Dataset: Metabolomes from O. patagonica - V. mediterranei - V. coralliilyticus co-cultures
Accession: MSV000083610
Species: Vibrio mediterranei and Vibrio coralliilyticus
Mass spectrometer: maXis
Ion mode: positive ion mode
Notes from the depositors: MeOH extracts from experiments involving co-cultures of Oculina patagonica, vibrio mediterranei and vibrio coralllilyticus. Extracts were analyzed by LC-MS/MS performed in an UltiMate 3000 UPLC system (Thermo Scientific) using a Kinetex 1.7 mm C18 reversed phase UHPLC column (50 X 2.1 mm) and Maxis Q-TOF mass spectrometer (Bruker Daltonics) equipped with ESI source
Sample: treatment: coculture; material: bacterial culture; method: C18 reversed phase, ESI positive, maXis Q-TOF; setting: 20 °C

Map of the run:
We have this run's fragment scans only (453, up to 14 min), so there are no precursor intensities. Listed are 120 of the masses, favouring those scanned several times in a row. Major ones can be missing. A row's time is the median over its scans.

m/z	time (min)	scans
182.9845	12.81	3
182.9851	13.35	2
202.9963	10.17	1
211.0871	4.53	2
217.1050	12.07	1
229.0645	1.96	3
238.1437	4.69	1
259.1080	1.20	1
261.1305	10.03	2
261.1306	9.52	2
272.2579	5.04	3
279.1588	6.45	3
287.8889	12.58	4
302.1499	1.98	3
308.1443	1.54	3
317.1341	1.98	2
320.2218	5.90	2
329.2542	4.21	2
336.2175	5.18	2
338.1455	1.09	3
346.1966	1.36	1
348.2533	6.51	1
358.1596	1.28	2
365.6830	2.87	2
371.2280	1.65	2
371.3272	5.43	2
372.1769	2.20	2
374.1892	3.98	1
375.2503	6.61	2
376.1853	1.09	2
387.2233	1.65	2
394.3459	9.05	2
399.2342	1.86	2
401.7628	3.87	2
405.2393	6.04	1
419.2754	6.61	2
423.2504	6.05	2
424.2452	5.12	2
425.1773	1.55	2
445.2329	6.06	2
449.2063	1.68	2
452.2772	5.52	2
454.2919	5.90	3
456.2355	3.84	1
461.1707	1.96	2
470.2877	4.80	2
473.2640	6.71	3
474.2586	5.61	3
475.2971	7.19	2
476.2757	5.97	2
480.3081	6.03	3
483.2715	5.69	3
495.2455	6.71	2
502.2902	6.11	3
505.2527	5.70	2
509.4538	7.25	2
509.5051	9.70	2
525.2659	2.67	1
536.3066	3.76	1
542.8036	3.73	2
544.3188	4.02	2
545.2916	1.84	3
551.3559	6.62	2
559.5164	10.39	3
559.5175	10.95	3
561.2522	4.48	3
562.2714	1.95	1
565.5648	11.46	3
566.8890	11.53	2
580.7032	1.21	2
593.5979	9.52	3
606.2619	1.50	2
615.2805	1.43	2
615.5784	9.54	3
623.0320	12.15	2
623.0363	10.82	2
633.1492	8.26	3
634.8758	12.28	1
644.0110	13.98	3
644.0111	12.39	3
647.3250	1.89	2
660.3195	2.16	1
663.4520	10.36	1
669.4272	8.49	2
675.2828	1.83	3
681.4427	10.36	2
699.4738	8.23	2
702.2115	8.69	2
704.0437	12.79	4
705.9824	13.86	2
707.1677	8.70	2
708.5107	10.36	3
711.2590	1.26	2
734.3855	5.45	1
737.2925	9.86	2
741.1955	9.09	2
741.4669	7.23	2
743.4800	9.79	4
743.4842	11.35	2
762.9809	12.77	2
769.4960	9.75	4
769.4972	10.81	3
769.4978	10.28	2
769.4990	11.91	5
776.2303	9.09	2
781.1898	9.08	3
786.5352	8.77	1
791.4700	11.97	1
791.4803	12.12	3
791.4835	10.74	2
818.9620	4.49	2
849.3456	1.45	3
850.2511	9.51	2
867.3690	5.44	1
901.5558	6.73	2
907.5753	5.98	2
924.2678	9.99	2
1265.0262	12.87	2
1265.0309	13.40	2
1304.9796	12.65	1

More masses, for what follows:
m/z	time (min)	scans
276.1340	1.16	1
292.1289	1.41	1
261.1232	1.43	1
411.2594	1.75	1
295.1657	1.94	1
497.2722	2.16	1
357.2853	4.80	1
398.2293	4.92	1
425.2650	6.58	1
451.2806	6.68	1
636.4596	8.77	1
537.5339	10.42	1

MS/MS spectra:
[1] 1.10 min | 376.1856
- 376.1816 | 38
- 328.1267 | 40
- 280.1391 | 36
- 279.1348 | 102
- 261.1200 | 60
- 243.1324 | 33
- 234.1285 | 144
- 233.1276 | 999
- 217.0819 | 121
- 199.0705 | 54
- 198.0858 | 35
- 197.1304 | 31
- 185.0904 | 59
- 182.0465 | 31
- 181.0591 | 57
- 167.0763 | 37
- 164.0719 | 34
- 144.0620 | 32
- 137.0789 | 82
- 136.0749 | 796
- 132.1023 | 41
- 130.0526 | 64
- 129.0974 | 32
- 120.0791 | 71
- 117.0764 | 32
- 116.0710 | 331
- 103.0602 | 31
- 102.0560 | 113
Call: Tentatively Pro-Tyr-Pro, O=C(NC(Cc1ccc(O)cc1)C(=O)N1CCCC1C(=O)O)C1CCCN1 or a related isomer (C19H25N3O5, [M+H]+). Confidence 0.60.
Annotated peaks:
  102.0560: C4H8NO2+
  116.0710: C5H10NO2+
  132.1023: C6H14NO2+
  136.0749: C8H10NO+
  199.0705: C8H11N2O4+
  217.0819: C8H13N2O5+
  233.1276: C13H17N2O2+
  279.1348: C14H19N2O4+ (loss of C5H7NO)

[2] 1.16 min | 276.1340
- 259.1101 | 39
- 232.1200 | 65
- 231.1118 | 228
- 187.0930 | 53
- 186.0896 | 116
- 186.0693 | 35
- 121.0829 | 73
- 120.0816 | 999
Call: Tentatively Cyclo(S-Phe-S-Gln), NC(=O)CCC1NC(=O)C(Cc2ccccc2)NC1=O or a related isomer (C14H17N3O3, [M+H]+). Confidence 0.63.
Annotated peaks:
  120.0816: C8H10N+
  231.1118: C13H15N2O2+ (loss of CH3NO)

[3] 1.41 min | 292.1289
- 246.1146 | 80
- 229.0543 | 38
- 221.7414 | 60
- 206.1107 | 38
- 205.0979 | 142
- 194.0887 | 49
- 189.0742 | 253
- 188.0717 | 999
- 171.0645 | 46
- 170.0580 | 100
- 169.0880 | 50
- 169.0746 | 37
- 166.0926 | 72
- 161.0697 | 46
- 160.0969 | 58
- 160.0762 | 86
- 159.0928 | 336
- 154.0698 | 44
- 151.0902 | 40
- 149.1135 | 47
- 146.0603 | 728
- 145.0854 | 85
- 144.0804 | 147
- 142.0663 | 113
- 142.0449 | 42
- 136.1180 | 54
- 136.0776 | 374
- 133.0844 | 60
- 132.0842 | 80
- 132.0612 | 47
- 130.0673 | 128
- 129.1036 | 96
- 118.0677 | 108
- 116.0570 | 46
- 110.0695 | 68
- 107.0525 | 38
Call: Tentatively NC(CO)C(=O)NC(Cc1c[nH]c2ccccc12)C(=O)O or a related isomer (C14H17N3O4, [M+H]+). Confidence 0.63.
Annotated peaks:
  129.1036: C6H13N2O+
  142.0663: C10H8N+
  144.0804: C10H10N+
  145.0854: C7H13O3+
  146.0603: C9H8NO+
  159.0928: C10H11N2+
  160.0762: C10H10NO+
  171.0645: C8H11O4+
  188.0717: C11H10NO2+
  205.0979: C11H13N2O2+ (loss of C3H5NO2)

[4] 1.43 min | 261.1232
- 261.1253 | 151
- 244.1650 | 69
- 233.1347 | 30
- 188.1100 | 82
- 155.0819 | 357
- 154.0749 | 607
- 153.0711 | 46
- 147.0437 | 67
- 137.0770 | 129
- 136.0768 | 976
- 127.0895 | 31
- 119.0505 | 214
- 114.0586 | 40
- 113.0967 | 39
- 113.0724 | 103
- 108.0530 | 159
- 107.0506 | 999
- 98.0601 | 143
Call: [M+H]+ of C14H16N2O3: cyclo(tyrosyl-prolyl), O=C1NC(Cc2ccc(O)cc2)C(=O)N2CCCC12, or an isomer much like it. Confidence 0.90. Likely class: Carboxylic acids and derivatives.
Annotated peaks:
  98.0601: C5H8NO+
  107.0506: C7H7O+
  113.0724: C5H9N2O+
  119.0505: C8H7O+
  136.0768: C8H10NO+
  147.0437: C9H7O2+
  153.0711: C12H9+
  155.0819: C7H11N2O2+
  261.1253: C14H17N2O3+ (precursor)

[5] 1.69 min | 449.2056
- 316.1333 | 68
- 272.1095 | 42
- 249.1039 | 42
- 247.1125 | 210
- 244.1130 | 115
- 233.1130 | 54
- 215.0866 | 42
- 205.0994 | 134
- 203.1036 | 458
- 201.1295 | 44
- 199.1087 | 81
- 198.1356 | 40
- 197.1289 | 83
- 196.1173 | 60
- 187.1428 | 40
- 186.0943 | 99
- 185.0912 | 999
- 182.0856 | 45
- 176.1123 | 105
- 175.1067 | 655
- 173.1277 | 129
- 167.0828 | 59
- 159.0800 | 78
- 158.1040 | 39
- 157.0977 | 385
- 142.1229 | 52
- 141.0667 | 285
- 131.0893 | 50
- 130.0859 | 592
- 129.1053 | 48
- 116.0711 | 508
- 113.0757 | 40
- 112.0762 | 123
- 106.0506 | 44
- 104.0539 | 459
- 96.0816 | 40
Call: Tentatively CSCCC(NC(=O)C(NC(=O)C(N)C(C)O)C(C)O)C(=O)N1CCCC1C(=O)O or a related isomer (C18H32N4O7S, [M+H]+). Confidence 0.58. Likely class: Carboxylic acids and derivatives.
Annotated peaks:
  104.0539: C4H10NS+
  106.0506: C3H8NO3+
  112.0762: C6H10NO+
  116.0711: C5H10NO2+
  130.0859: C6H12NO2+
  141.0667: C6H9N2O2+
  142.1229: C8H16NO+
  157.0977: C7H13N2O2+
  159.0800: C11H11O+
  167.0828: C8H11N2O2+
  173.1277: C8H17N2O2+
  175.1067: C7H15N2O3+
  182.0856: C6H16NO3S+
  185.0912: C8H13N2O3+
  187.1428: C9H19N2O2+
  197.1289: C10H17N2O2+
  199.1087: C9H15N2O3+
  203.1036: C8H15N2O4+
  205.0994: C8H17N2O2S+
  233.1130: C9H17N2O5+
  247.1125: C10H19N2O3S+
  272.1095: C16H18NOS+
  316.1333: C13H22N3O4S+

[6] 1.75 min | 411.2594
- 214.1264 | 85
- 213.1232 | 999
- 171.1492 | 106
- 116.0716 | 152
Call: Tentatively CC(C)C(N)C(=O)NC(C(=O)N1CCCC1C(=O)N1CCCC1C(=O)O)C(C)C or a related isomer (C20H34N4O5, [M+H]+). Confidence 0.66. Likely class: Polypeptides.
Annotated peaks:
  116.0716: C5H10NO2+
  171.1492: C9H19N2O+
  213.1232: C10H17N2O3+

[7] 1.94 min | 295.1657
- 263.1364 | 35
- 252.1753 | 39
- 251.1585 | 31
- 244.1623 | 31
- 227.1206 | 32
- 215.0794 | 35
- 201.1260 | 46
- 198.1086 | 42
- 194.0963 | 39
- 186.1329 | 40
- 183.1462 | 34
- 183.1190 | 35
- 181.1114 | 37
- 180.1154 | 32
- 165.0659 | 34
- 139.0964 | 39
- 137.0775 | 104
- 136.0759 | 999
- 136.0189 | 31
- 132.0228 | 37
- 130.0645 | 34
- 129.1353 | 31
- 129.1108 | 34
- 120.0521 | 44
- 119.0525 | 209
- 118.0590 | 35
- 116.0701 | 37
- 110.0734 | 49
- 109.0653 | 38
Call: Tentatively H-Tyr-Ile-OH, CCC(C)C(NC(=O)C(N)Cc1ccc(O)cc1)C(=O)O or a related isomer (C15H22N2O4, [M+H]+). Confidence 0.58. Likely class: Carboxylic acids and derivatives.
Annotated peaks:
  136.0759: C8H10NO+
  201.1260: C14H17O+ (loss of CH6N2O3)

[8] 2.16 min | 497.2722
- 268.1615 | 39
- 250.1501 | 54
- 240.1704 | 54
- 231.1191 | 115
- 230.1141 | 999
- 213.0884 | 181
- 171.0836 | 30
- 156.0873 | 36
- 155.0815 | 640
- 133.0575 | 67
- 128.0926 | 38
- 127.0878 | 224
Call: Tentatively CCC(C)C(NC(=O)C1CCCN1C(=O)CN)C(=O)N1CCCC1C(=O)NC(CC(N)=O)C(=O)O or a related isomer (C22H36N6O7, [M+H]+). Confidence 0.52.
Annotated peaks:
  127.0878: C6H11N2O+
  155.0815: C7H11N2O2+
  230.1141: C9H16N3O4+
  240.1704: C12H22N3O2+
  250.1501: C8H20N5O4+

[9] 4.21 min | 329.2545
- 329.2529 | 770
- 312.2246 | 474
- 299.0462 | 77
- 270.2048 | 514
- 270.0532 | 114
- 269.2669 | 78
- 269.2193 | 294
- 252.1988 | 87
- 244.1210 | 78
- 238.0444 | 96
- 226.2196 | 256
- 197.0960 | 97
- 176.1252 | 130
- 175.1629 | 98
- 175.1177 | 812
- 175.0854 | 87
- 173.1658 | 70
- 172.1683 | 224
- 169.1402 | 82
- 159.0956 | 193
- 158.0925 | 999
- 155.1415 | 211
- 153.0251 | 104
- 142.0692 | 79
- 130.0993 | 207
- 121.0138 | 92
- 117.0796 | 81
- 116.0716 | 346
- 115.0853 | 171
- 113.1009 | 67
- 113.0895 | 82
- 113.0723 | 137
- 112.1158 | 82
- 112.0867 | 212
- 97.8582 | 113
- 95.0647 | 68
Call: Level 3: C16H32N4O3 | [M+H]+ | C10:0 N-Acyl Arginine or isomer | CCCCCCCCCC(=O)NC(CCCN=C(N)N)C(=O)O.
Annotated peaks:
  112.0867: C5H10N3+
  113.0723: C5H9N2O+
  115.0853: C5H11N2O+
  116.0716: C5H10NO2+
  158.0925: C6H12N3O2+
  175.1177: C6H15N4O2+
  329.2529: C16H33N4O3+ (precursor)

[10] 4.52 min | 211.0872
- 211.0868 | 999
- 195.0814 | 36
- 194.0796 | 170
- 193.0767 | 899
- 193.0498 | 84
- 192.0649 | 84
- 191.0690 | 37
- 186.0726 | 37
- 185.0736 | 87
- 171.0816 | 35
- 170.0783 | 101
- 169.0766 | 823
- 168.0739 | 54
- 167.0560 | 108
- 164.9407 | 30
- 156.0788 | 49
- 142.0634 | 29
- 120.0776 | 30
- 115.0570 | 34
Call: [M+H]+ of C13H10N2O, probably 1-acetyl beta carboline, CC(=O)c1nccc2c1[nH]c1ccccc12. Confidence 0.88. Likely class: Harmala alkaloids. A better scan would help confirm this.
Annotated peaks:
  169.0766: C11H9N2+ (loss of C2H2O)
  193.0767: C13H9N2+ (loss of H2O)
  211.0868: C13H11N2O+ (precursor)
Possible structures for C13H10N2O [M+H]+ (probability):
  1-acetyl beta carboline, CC(=O)c1nccc2c1[nH]c1ccccc12: 0.88
  not listed: 0.12

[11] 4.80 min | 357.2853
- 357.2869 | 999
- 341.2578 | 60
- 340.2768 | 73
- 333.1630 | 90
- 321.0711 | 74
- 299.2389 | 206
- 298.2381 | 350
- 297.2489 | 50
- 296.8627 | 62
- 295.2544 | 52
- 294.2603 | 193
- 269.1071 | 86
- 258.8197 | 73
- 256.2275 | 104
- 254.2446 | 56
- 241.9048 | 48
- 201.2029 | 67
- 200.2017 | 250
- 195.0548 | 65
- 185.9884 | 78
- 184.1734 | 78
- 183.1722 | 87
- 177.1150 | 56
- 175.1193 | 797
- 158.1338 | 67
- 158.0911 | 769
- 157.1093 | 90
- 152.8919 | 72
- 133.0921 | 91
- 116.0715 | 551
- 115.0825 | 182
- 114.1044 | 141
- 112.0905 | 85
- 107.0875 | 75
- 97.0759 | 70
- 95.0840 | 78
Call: Tentatively Arg-C12:0, CCCCCCCCCCCC(=O)NC(CCCNC(=N)N)C(=O)O or a related isomer (C18H36N4O3, [M+H]+). Confidence 0.60.
Annotated peaks:
  97.0759: C5H9N2+
  116.0715: C5H10NO2+
  157.1093: C6H13N4O+
  175.1193: C6H15N4O2+
  200.2017: C12H26NO+
  256.2275: C15H30NO2+
  298.2381: C17H32NO3+ (loss of CH5N3)
  341.2578: C17H33N4O3+ (loss of CH4)
  357.2869: C18H37N4O3+ (precursor)

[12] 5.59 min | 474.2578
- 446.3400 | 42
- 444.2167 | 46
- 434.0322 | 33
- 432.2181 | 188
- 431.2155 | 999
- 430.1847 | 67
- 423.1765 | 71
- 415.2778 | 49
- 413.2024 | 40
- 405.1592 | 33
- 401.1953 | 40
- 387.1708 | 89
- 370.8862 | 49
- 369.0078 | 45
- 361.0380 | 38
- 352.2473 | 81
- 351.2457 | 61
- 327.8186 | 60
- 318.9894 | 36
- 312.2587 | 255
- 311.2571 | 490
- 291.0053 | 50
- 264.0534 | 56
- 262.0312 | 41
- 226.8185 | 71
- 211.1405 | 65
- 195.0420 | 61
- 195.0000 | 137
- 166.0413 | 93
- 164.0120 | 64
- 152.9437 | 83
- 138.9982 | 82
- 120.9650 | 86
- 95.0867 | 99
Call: Probably LPE 16:1, C21H42NO7P, as [M+Na]+. Confidence 0.75.
Annotated peaks:
  95.0867: C7H11+
  431.2155: C19H37NaO7P+ (loss of C2H5N)

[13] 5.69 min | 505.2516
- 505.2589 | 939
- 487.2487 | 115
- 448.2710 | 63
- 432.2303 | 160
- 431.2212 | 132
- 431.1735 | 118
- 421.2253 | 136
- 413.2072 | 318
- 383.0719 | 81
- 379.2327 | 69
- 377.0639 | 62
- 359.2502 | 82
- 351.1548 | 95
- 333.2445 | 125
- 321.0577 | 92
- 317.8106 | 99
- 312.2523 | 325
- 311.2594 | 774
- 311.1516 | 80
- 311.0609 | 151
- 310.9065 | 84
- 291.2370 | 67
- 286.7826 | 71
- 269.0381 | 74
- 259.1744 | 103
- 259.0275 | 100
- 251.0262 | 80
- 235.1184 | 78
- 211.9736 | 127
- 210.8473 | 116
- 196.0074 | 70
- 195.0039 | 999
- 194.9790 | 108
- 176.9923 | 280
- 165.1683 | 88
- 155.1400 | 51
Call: Probably LPG 16:1, C22H43O9P, as [M+Na]+. Confidence 0.75.
Annotated peaks:
  176.9923: C3H7NaO5P+
  235.1184: C10H19O6+
  311.2594: C19H35O3+
  333.2445: C21H33O3+
  431.2212: C21H36O7P+
  505.2589: C22H43NaO9P+ (precursor)

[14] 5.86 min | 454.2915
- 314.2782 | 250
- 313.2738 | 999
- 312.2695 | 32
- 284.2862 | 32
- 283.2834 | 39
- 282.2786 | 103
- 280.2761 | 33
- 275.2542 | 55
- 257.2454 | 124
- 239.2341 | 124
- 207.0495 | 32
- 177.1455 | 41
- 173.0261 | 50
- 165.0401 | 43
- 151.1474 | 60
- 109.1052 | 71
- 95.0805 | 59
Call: lysophosphatidylethanolamine; LPE 16:0; C21H44NO7P; [M+H]+.
Annotated peaks:
  151.1474: C11H19+
  282.2786: C18H36NO+
  313.2738: C19H37O3+

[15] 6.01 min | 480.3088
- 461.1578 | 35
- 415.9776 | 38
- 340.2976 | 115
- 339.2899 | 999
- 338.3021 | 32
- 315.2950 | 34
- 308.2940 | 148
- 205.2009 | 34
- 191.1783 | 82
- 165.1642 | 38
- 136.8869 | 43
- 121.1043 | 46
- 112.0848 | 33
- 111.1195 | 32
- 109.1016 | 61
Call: lysophosphatidylethanolamine; LPE 18:1; C23H46NO7P; [M+H]+.
Annotated peaks:
  109.1016: C8H13+
  191.1783: C14H23+
  308.2940: C20H38NO+
  339.2899: C21H39O3+

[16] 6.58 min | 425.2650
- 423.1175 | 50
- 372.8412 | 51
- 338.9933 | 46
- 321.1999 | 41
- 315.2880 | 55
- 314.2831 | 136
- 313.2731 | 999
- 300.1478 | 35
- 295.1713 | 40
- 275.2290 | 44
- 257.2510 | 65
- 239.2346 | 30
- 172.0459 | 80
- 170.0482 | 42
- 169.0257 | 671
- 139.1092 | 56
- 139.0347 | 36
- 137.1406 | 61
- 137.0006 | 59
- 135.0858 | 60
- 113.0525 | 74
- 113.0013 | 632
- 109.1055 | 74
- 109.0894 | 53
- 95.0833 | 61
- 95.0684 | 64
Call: Tentatively CCCCCCCCCCCCCCCC(=O)OCC(O)COP(=O)(O)OC or a related isomer (C20H41O7P, [M+H]+). Confidence 0.59.
Annotated peaks:
  113.0013: CH6O4P+
  137.0006: C3H6O4P+
  169.0257: C4H10O5P+
  313.2731: C19H37O3+

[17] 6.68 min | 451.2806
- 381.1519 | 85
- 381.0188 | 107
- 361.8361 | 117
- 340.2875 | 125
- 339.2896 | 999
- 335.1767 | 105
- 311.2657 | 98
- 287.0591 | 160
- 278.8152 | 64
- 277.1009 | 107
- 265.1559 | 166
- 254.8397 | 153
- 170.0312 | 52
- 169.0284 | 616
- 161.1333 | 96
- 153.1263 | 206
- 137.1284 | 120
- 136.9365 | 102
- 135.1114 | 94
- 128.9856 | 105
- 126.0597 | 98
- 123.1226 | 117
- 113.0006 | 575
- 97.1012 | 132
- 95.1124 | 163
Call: Tentatively CCCCCCCCC=CCCCCCCCC(=O)OCC(O)COP(=O)(O)OC or a related isomer (C22H43O7P, [M+H]+). Confidence 0.59. Likely class: Glycerophospholipids. A better scan would help confirm this.
Annotated peaks:
  97.1012: C7H13+
  113.0006: CH6O4P+
  153.1263: C10H17O+
  161.1333: C12H17+
  265.1559: C12H26O4P+
  335.1767: C19H28O3P+
  339.2896: C21H39O3+

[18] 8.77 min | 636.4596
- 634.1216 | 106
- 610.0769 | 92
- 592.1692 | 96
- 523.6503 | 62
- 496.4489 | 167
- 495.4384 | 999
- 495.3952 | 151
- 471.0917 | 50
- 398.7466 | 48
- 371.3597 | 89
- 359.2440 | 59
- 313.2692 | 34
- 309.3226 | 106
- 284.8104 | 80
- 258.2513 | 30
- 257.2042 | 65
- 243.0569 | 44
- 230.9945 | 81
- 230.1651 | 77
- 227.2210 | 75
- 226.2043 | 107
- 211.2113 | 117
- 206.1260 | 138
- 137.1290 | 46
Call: phosphatidylethanolamine; PE 28:0; C33H66NO8P; [M+H]+. Only the total of carbons and double bonds is known.
Annotated peaks:
  495.3952: C30H56O3P+
  495.4384: C31H59O4+

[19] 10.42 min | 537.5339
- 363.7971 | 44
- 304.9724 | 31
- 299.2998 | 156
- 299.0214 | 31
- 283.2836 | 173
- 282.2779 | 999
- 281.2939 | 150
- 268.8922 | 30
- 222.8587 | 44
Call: Tentatively N-[2-(hexadecanoylamino)ethyl]hexadecanamide, CCCCCCCCCCCCCCCC(=O)NCCNC(=O)CCCCCCCCCCCCCCC or a related isomer (C34H68N2O2, [M+H]+). A better scan would help confirm this. Confidence 0.70.
Annotated peaks:
  281.2939: C18H37N2+
  282.2779: C18H36NO+

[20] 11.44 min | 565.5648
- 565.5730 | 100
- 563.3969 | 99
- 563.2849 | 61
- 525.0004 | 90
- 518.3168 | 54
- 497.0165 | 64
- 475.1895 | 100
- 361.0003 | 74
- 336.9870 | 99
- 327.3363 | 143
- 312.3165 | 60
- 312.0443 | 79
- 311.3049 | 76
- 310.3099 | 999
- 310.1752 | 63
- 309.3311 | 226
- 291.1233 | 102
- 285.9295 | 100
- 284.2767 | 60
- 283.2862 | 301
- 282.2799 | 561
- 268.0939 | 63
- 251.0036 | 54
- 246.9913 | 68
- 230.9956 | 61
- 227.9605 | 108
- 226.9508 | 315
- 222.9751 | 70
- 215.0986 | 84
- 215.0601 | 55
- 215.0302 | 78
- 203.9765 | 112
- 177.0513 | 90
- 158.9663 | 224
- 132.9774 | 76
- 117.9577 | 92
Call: Tentatively N-[2-(hexadecanoylamino)ethyl]octadecanamide, CCCCCCCCCCCCCCCCCC(=O)NCCNC(=O)CCCCCCCCCCCCCCC or a related isomer (C36H72N2O2, [M+H]+). A better scan would help confirm this. Confidence 0.69.
Annotated peaks:
  282.2799: C18H36NO+
  310.3099: C20H40NO+
  311.3049: C19H39N2O+
  327.3363: C20H43N2O+
  565.5730: C36H73N2O2+ (precursor)

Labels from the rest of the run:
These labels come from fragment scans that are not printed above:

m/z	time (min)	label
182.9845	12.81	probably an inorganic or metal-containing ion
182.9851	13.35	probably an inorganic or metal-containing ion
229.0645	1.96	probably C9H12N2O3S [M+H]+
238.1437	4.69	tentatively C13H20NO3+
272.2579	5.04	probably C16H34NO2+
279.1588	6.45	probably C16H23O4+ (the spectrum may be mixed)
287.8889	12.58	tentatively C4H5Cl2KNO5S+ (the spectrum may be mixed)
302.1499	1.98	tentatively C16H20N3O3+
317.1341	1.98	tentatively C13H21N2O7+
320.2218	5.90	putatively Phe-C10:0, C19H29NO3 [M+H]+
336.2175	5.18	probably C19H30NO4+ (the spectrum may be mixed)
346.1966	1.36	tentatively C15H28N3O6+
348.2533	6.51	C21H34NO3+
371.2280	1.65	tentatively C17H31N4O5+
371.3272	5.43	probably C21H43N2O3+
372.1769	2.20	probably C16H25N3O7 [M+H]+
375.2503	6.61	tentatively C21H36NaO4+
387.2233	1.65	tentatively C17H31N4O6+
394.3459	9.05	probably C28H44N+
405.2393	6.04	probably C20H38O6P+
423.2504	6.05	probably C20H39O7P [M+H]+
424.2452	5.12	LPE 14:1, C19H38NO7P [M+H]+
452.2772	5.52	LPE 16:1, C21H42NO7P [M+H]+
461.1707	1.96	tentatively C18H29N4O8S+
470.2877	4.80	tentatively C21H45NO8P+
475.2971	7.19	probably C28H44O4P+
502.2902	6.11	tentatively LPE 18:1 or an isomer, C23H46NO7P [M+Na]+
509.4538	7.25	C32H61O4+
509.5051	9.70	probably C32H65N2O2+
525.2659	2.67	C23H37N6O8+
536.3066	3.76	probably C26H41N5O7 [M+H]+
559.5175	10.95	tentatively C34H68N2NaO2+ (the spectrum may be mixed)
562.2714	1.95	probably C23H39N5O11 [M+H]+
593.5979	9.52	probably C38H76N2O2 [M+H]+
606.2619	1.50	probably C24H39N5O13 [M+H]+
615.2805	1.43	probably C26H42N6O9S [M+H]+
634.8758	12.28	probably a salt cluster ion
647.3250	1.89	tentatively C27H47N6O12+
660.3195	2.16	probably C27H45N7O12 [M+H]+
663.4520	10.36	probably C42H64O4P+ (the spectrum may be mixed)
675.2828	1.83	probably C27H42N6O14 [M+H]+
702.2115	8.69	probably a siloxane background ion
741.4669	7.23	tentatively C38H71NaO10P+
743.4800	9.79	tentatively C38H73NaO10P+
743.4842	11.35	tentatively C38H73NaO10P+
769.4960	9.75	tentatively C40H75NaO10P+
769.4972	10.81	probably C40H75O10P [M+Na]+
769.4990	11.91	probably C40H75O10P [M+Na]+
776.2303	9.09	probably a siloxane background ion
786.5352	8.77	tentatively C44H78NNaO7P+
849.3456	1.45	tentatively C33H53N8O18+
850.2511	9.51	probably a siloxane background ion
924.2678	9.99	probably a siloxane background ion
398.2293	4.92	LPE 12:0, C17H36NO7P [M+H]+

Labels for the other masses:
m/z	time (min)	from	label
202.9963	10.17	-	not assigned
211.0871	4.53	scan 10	likely 1-acetyl beta carboline, C13H10N2O [M+H]+
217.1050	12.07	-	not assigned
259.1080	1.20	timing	probably [M+H-NH3]+ of the molecule that gives 276.1340 (tentatively Cyclo(S-Phe-S-Gln) or an isomer)
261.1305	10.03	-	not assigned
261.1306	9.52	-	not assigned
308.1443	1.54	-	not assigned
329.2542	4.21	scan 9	tentatively C10:0 N-Acyl Arginine or an isomer, C16H32N4O3 [M+H]+
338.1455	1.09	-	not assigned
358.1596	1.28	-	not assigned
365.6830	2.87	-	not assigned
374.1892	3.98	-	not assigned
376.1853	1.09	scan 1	tentatively Pro-Tyr-Pro or an isomer, C19H25N3O5 [M+H]+
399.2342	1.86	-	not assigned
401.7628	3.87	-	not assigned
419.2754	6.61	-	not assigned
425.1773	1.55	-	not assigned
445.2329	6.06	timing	probably [M+Na]+ of the molecule that gives 423.2504 (C20H39O7P)
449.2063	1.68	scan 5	tentatively CSCCC(NC(=O)C(NC(=O)C(N)C(C)O)C(C)O)C(=O)N1CCCC1C(=O)O or an isomer, C18H32N4O7S [M+H]+
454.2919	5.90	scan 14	LPE 16:0, C21H44NO7P [M+H]+
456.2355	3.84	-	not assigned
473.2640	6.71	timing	probably [M+Na]+ of the molecule that gives 451.2806 (tentatively CCCCCCCCC=CCCCCCCCC(=O)OCC(O)COP(=O)(O)OC or an isomer)
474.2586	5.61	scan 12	likely LPE 16:1, C21H42NO7P [M+Na]+
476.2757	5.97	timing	probably [M+Na]+ of the molecule that gives 454.2919 (LPE 16:0)
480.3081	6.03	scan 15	LPE 18:1, C23H46NO7P [M+H]+
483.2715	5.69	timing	probably [M+H]+ of the molecule that gives 505.2527 (likely LPG 16:1)
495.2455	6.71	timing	probably [M+2Na-H]+ of the molecule that gives 451.2806 (tentatively CCCCCCCCC=CCCCCCCCC(=O)OCC(O)COP(=O)(O)OC or an isomer)
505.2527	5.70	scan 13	likely LPG 16:1, C22H43O9P [M+Na]+
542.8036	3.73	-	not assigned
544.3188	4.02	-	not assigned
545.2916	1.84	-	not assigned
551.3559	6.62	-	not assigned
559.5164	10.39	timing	probably [M+Na]+ of the molecule that gives 537.5339 (tentatively N-[2-(hexadecanoylamino)ethyl]hexadecanamide or an isomer), usually a lab contaminant
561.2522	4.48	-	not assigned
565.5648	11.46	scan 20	tentatively N-[2-(hexadecanoylamino)ethyl]octadecanamide or an isomer, C36H72N2O2 [M+H]+, usually a lab contaminant
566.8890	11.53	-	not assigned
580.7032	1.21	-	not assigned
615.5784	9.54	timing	probably [M+Na]+ of the molecule that gives 593.5979 (C38H76N2O2)
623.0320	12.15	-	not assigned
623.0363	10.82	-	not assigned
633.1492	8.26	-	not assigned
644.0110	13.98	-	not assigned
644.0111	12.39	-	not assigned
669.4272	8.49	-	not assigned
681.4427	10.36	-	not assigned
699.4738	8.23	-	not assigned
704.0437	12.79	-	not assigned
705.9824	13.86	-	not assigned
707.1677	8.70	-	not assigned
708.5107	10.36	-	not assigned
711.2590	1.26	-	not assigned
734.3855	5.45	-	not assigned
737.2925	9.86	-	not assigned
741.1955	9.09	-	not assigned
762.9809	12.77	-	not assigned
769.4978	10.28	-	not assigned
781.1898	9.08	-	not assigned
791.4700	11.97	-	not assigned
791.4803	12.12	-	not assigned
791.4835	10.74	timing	probably [M+2Na-H]+ of the molecule that gives 769.4972 (C40H75O10P)
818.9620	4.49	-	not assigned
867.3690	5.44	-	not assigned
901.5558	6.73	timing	probably [2M+H]+ of the molecule that gives 451.2806 (tentatively CCCCCCCCC=CCCCCCCCC(=O)OCC(O)COP(=O)(O)OC or an isomer)
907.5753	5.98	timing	probably [2M+H]+ of the molecule that gives 454.2919 (LPE 16:0)
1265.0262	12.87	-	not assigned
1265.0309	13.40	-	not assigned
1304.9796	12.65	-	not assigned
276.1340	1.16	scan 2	tentatively Cyclo(S-Phe-S-Gln) or an isomer, C14H17N3O3 [M+H]+
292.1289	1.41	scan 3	tentatively NC(CO)C(=O)NC(Cc1c[nH]c2ccccc12)C(=O)O or an isomer, C14H17N3O4 [M+H]+
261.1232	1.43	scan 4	cyclo(tyrosyl-prolyl) or an isomer, C14H16N2O3 [M+H]+
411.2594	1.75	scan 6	tentatively CC(C)C(N)C(=O)NC(C(=O)N1CCCC1C(=O)N1CCCC1C(=O)O)C(C)C or an isomer, C20H34N4O5 [M+H]+
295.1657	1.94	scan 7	tentatively H-Tyr-Ile-OH or an isomer, C15H22N2O4 [M+H]+
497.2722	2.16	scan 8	tentatively CCC(C)C(NC(=O)C1CCCN1C(=O)CN)C(=O)N1CCCC1C(=O)NC(CC(N)=O)C(=O)O or an isomer, C22H36N6O7 [M+H]+
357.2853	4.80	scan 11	tentatively Arg-C12:0 or an isomer, C18H36N4O3 [M+H]+
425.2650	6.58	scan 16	tentatively CCCCCCCCCCCCCCCC(=O)OCC(O)COP(=O)(O)OC or an isomer, C20H41O7P [M+H]+
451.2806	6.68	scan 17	tentatively CCCCCCCCC=CCCCCCCCC(=O)OCC(O)COP(=O)(O)OC or an isomer, C22H43O7P [M+H]+
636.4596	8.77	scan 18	PE 28:0, C33H66NO8P [M+H]+
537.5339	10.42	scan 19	tentatively N-[2-(hexadecanoylamino)ethyl]hexadecanamide or an isomer, C34H68N2O2 [M+H]+, usually a lab contaminant

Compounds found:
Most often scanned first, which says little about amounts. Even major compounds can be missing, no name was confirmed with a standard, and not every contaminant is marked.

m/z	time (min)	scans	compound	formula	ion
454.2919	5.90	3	LPE 16:0	C21H44NO7P	[M+H]+
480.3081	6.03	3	LPE 18:1	C23H46NO7P	[M+H]+
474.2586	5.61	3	likely LPE 16:1	C21H42NO7P	[M+Na]+
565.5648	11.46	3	tentatively N-[2-(hexadecanoylamino)ethyl]octadecanamide or an isomer, usually a lab contaminant	C36H72N2O2	[M+H]+
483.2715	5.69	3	likely LPG 16:1	C22H43O9P	probably [M+H]+
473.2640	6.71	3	tentatively CCCCCCCCC=CCCCCCCCC(=O)OCC(O)COP(=O)(O)OC or an isomer	C22H43O7P	probably [M+Na]+
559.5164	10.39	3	tentatively N-[2-(hexadecanoylamino)ethyl]hexadecanamide or an isomer, usually a lab contaminant	C34H68N2O2	probably [M+Na]+
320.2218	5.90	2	putatively Phe-C10:0	C19H29NO3	[M+H]+
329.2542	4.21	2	tentatively C10:0 N-Acyl Arginine or an isomer	C16H32N4O3	[M+H]+
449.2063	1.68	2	tentatively CSCCC(NC(=O)C(NC(=O)C(N)C(C)O)C(C)O)C(=O)N1CCCC1C(=O)O or an isomer	C18H32N4O7S	[M+H]+
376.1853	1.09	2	tentatively Pro-Tyr-Pro or an isomer	C19H25N3O5	[M+H]+
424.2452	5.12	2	LPE 14:1	C19H38NO7P	[M+H]+
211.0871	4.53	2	likely 1-acetyl beta carboline	C13H10N2O	[M+H]+
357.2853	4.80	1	tentatively Arg-C12:0 or an isomer	C18H36N4O3	[M+H]+
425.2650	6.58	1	tentatively CCCCCCCCCCCCCCCC(=O)OCC(O)COP(=O)(O)OC or an isomer	C20H41O7P	[M+H]+
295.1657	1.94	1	tentatively H-Tyr-Ile-OH or an isomer	C15H22N2O4	[M+H]+
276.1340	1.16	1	tentatively Cyclo(S-Phe-S-Gln) or an isomer	C14H17N3O3	[M+H]+
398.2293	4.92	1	LPE 12:0	C17H36NO7P	[M+H]+
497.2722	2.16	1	tentatively CCC(C)C(NC(=O)C1CCCN1C(=O)CN)C(=O)N1CCCC1C(=O)NC(CC(N)=O)C(=O)O or an isomer	C22H36N6O7	[M+H]+
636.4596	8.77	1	PE 28:0	C33H66NO8P	[M+H]+
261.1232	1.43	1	cyclo(tyrosyl-prolyl) or an isomer	C14H16N2O3	[M+H]+
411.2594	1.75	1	tentatively CC(C)C(N)C(=O)NC(C(=O)N1CCCC1C(=O)N1CCCC1C(=O)O)C(C)C or an isomer	C20H34N4O5	[M+H]+
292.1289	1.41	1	tentatively NC(CO)C(=O)NC(Cc1c[nH]c2ccccc12)C(=O)O or an isomer	C14H17N3O4	[M+H]+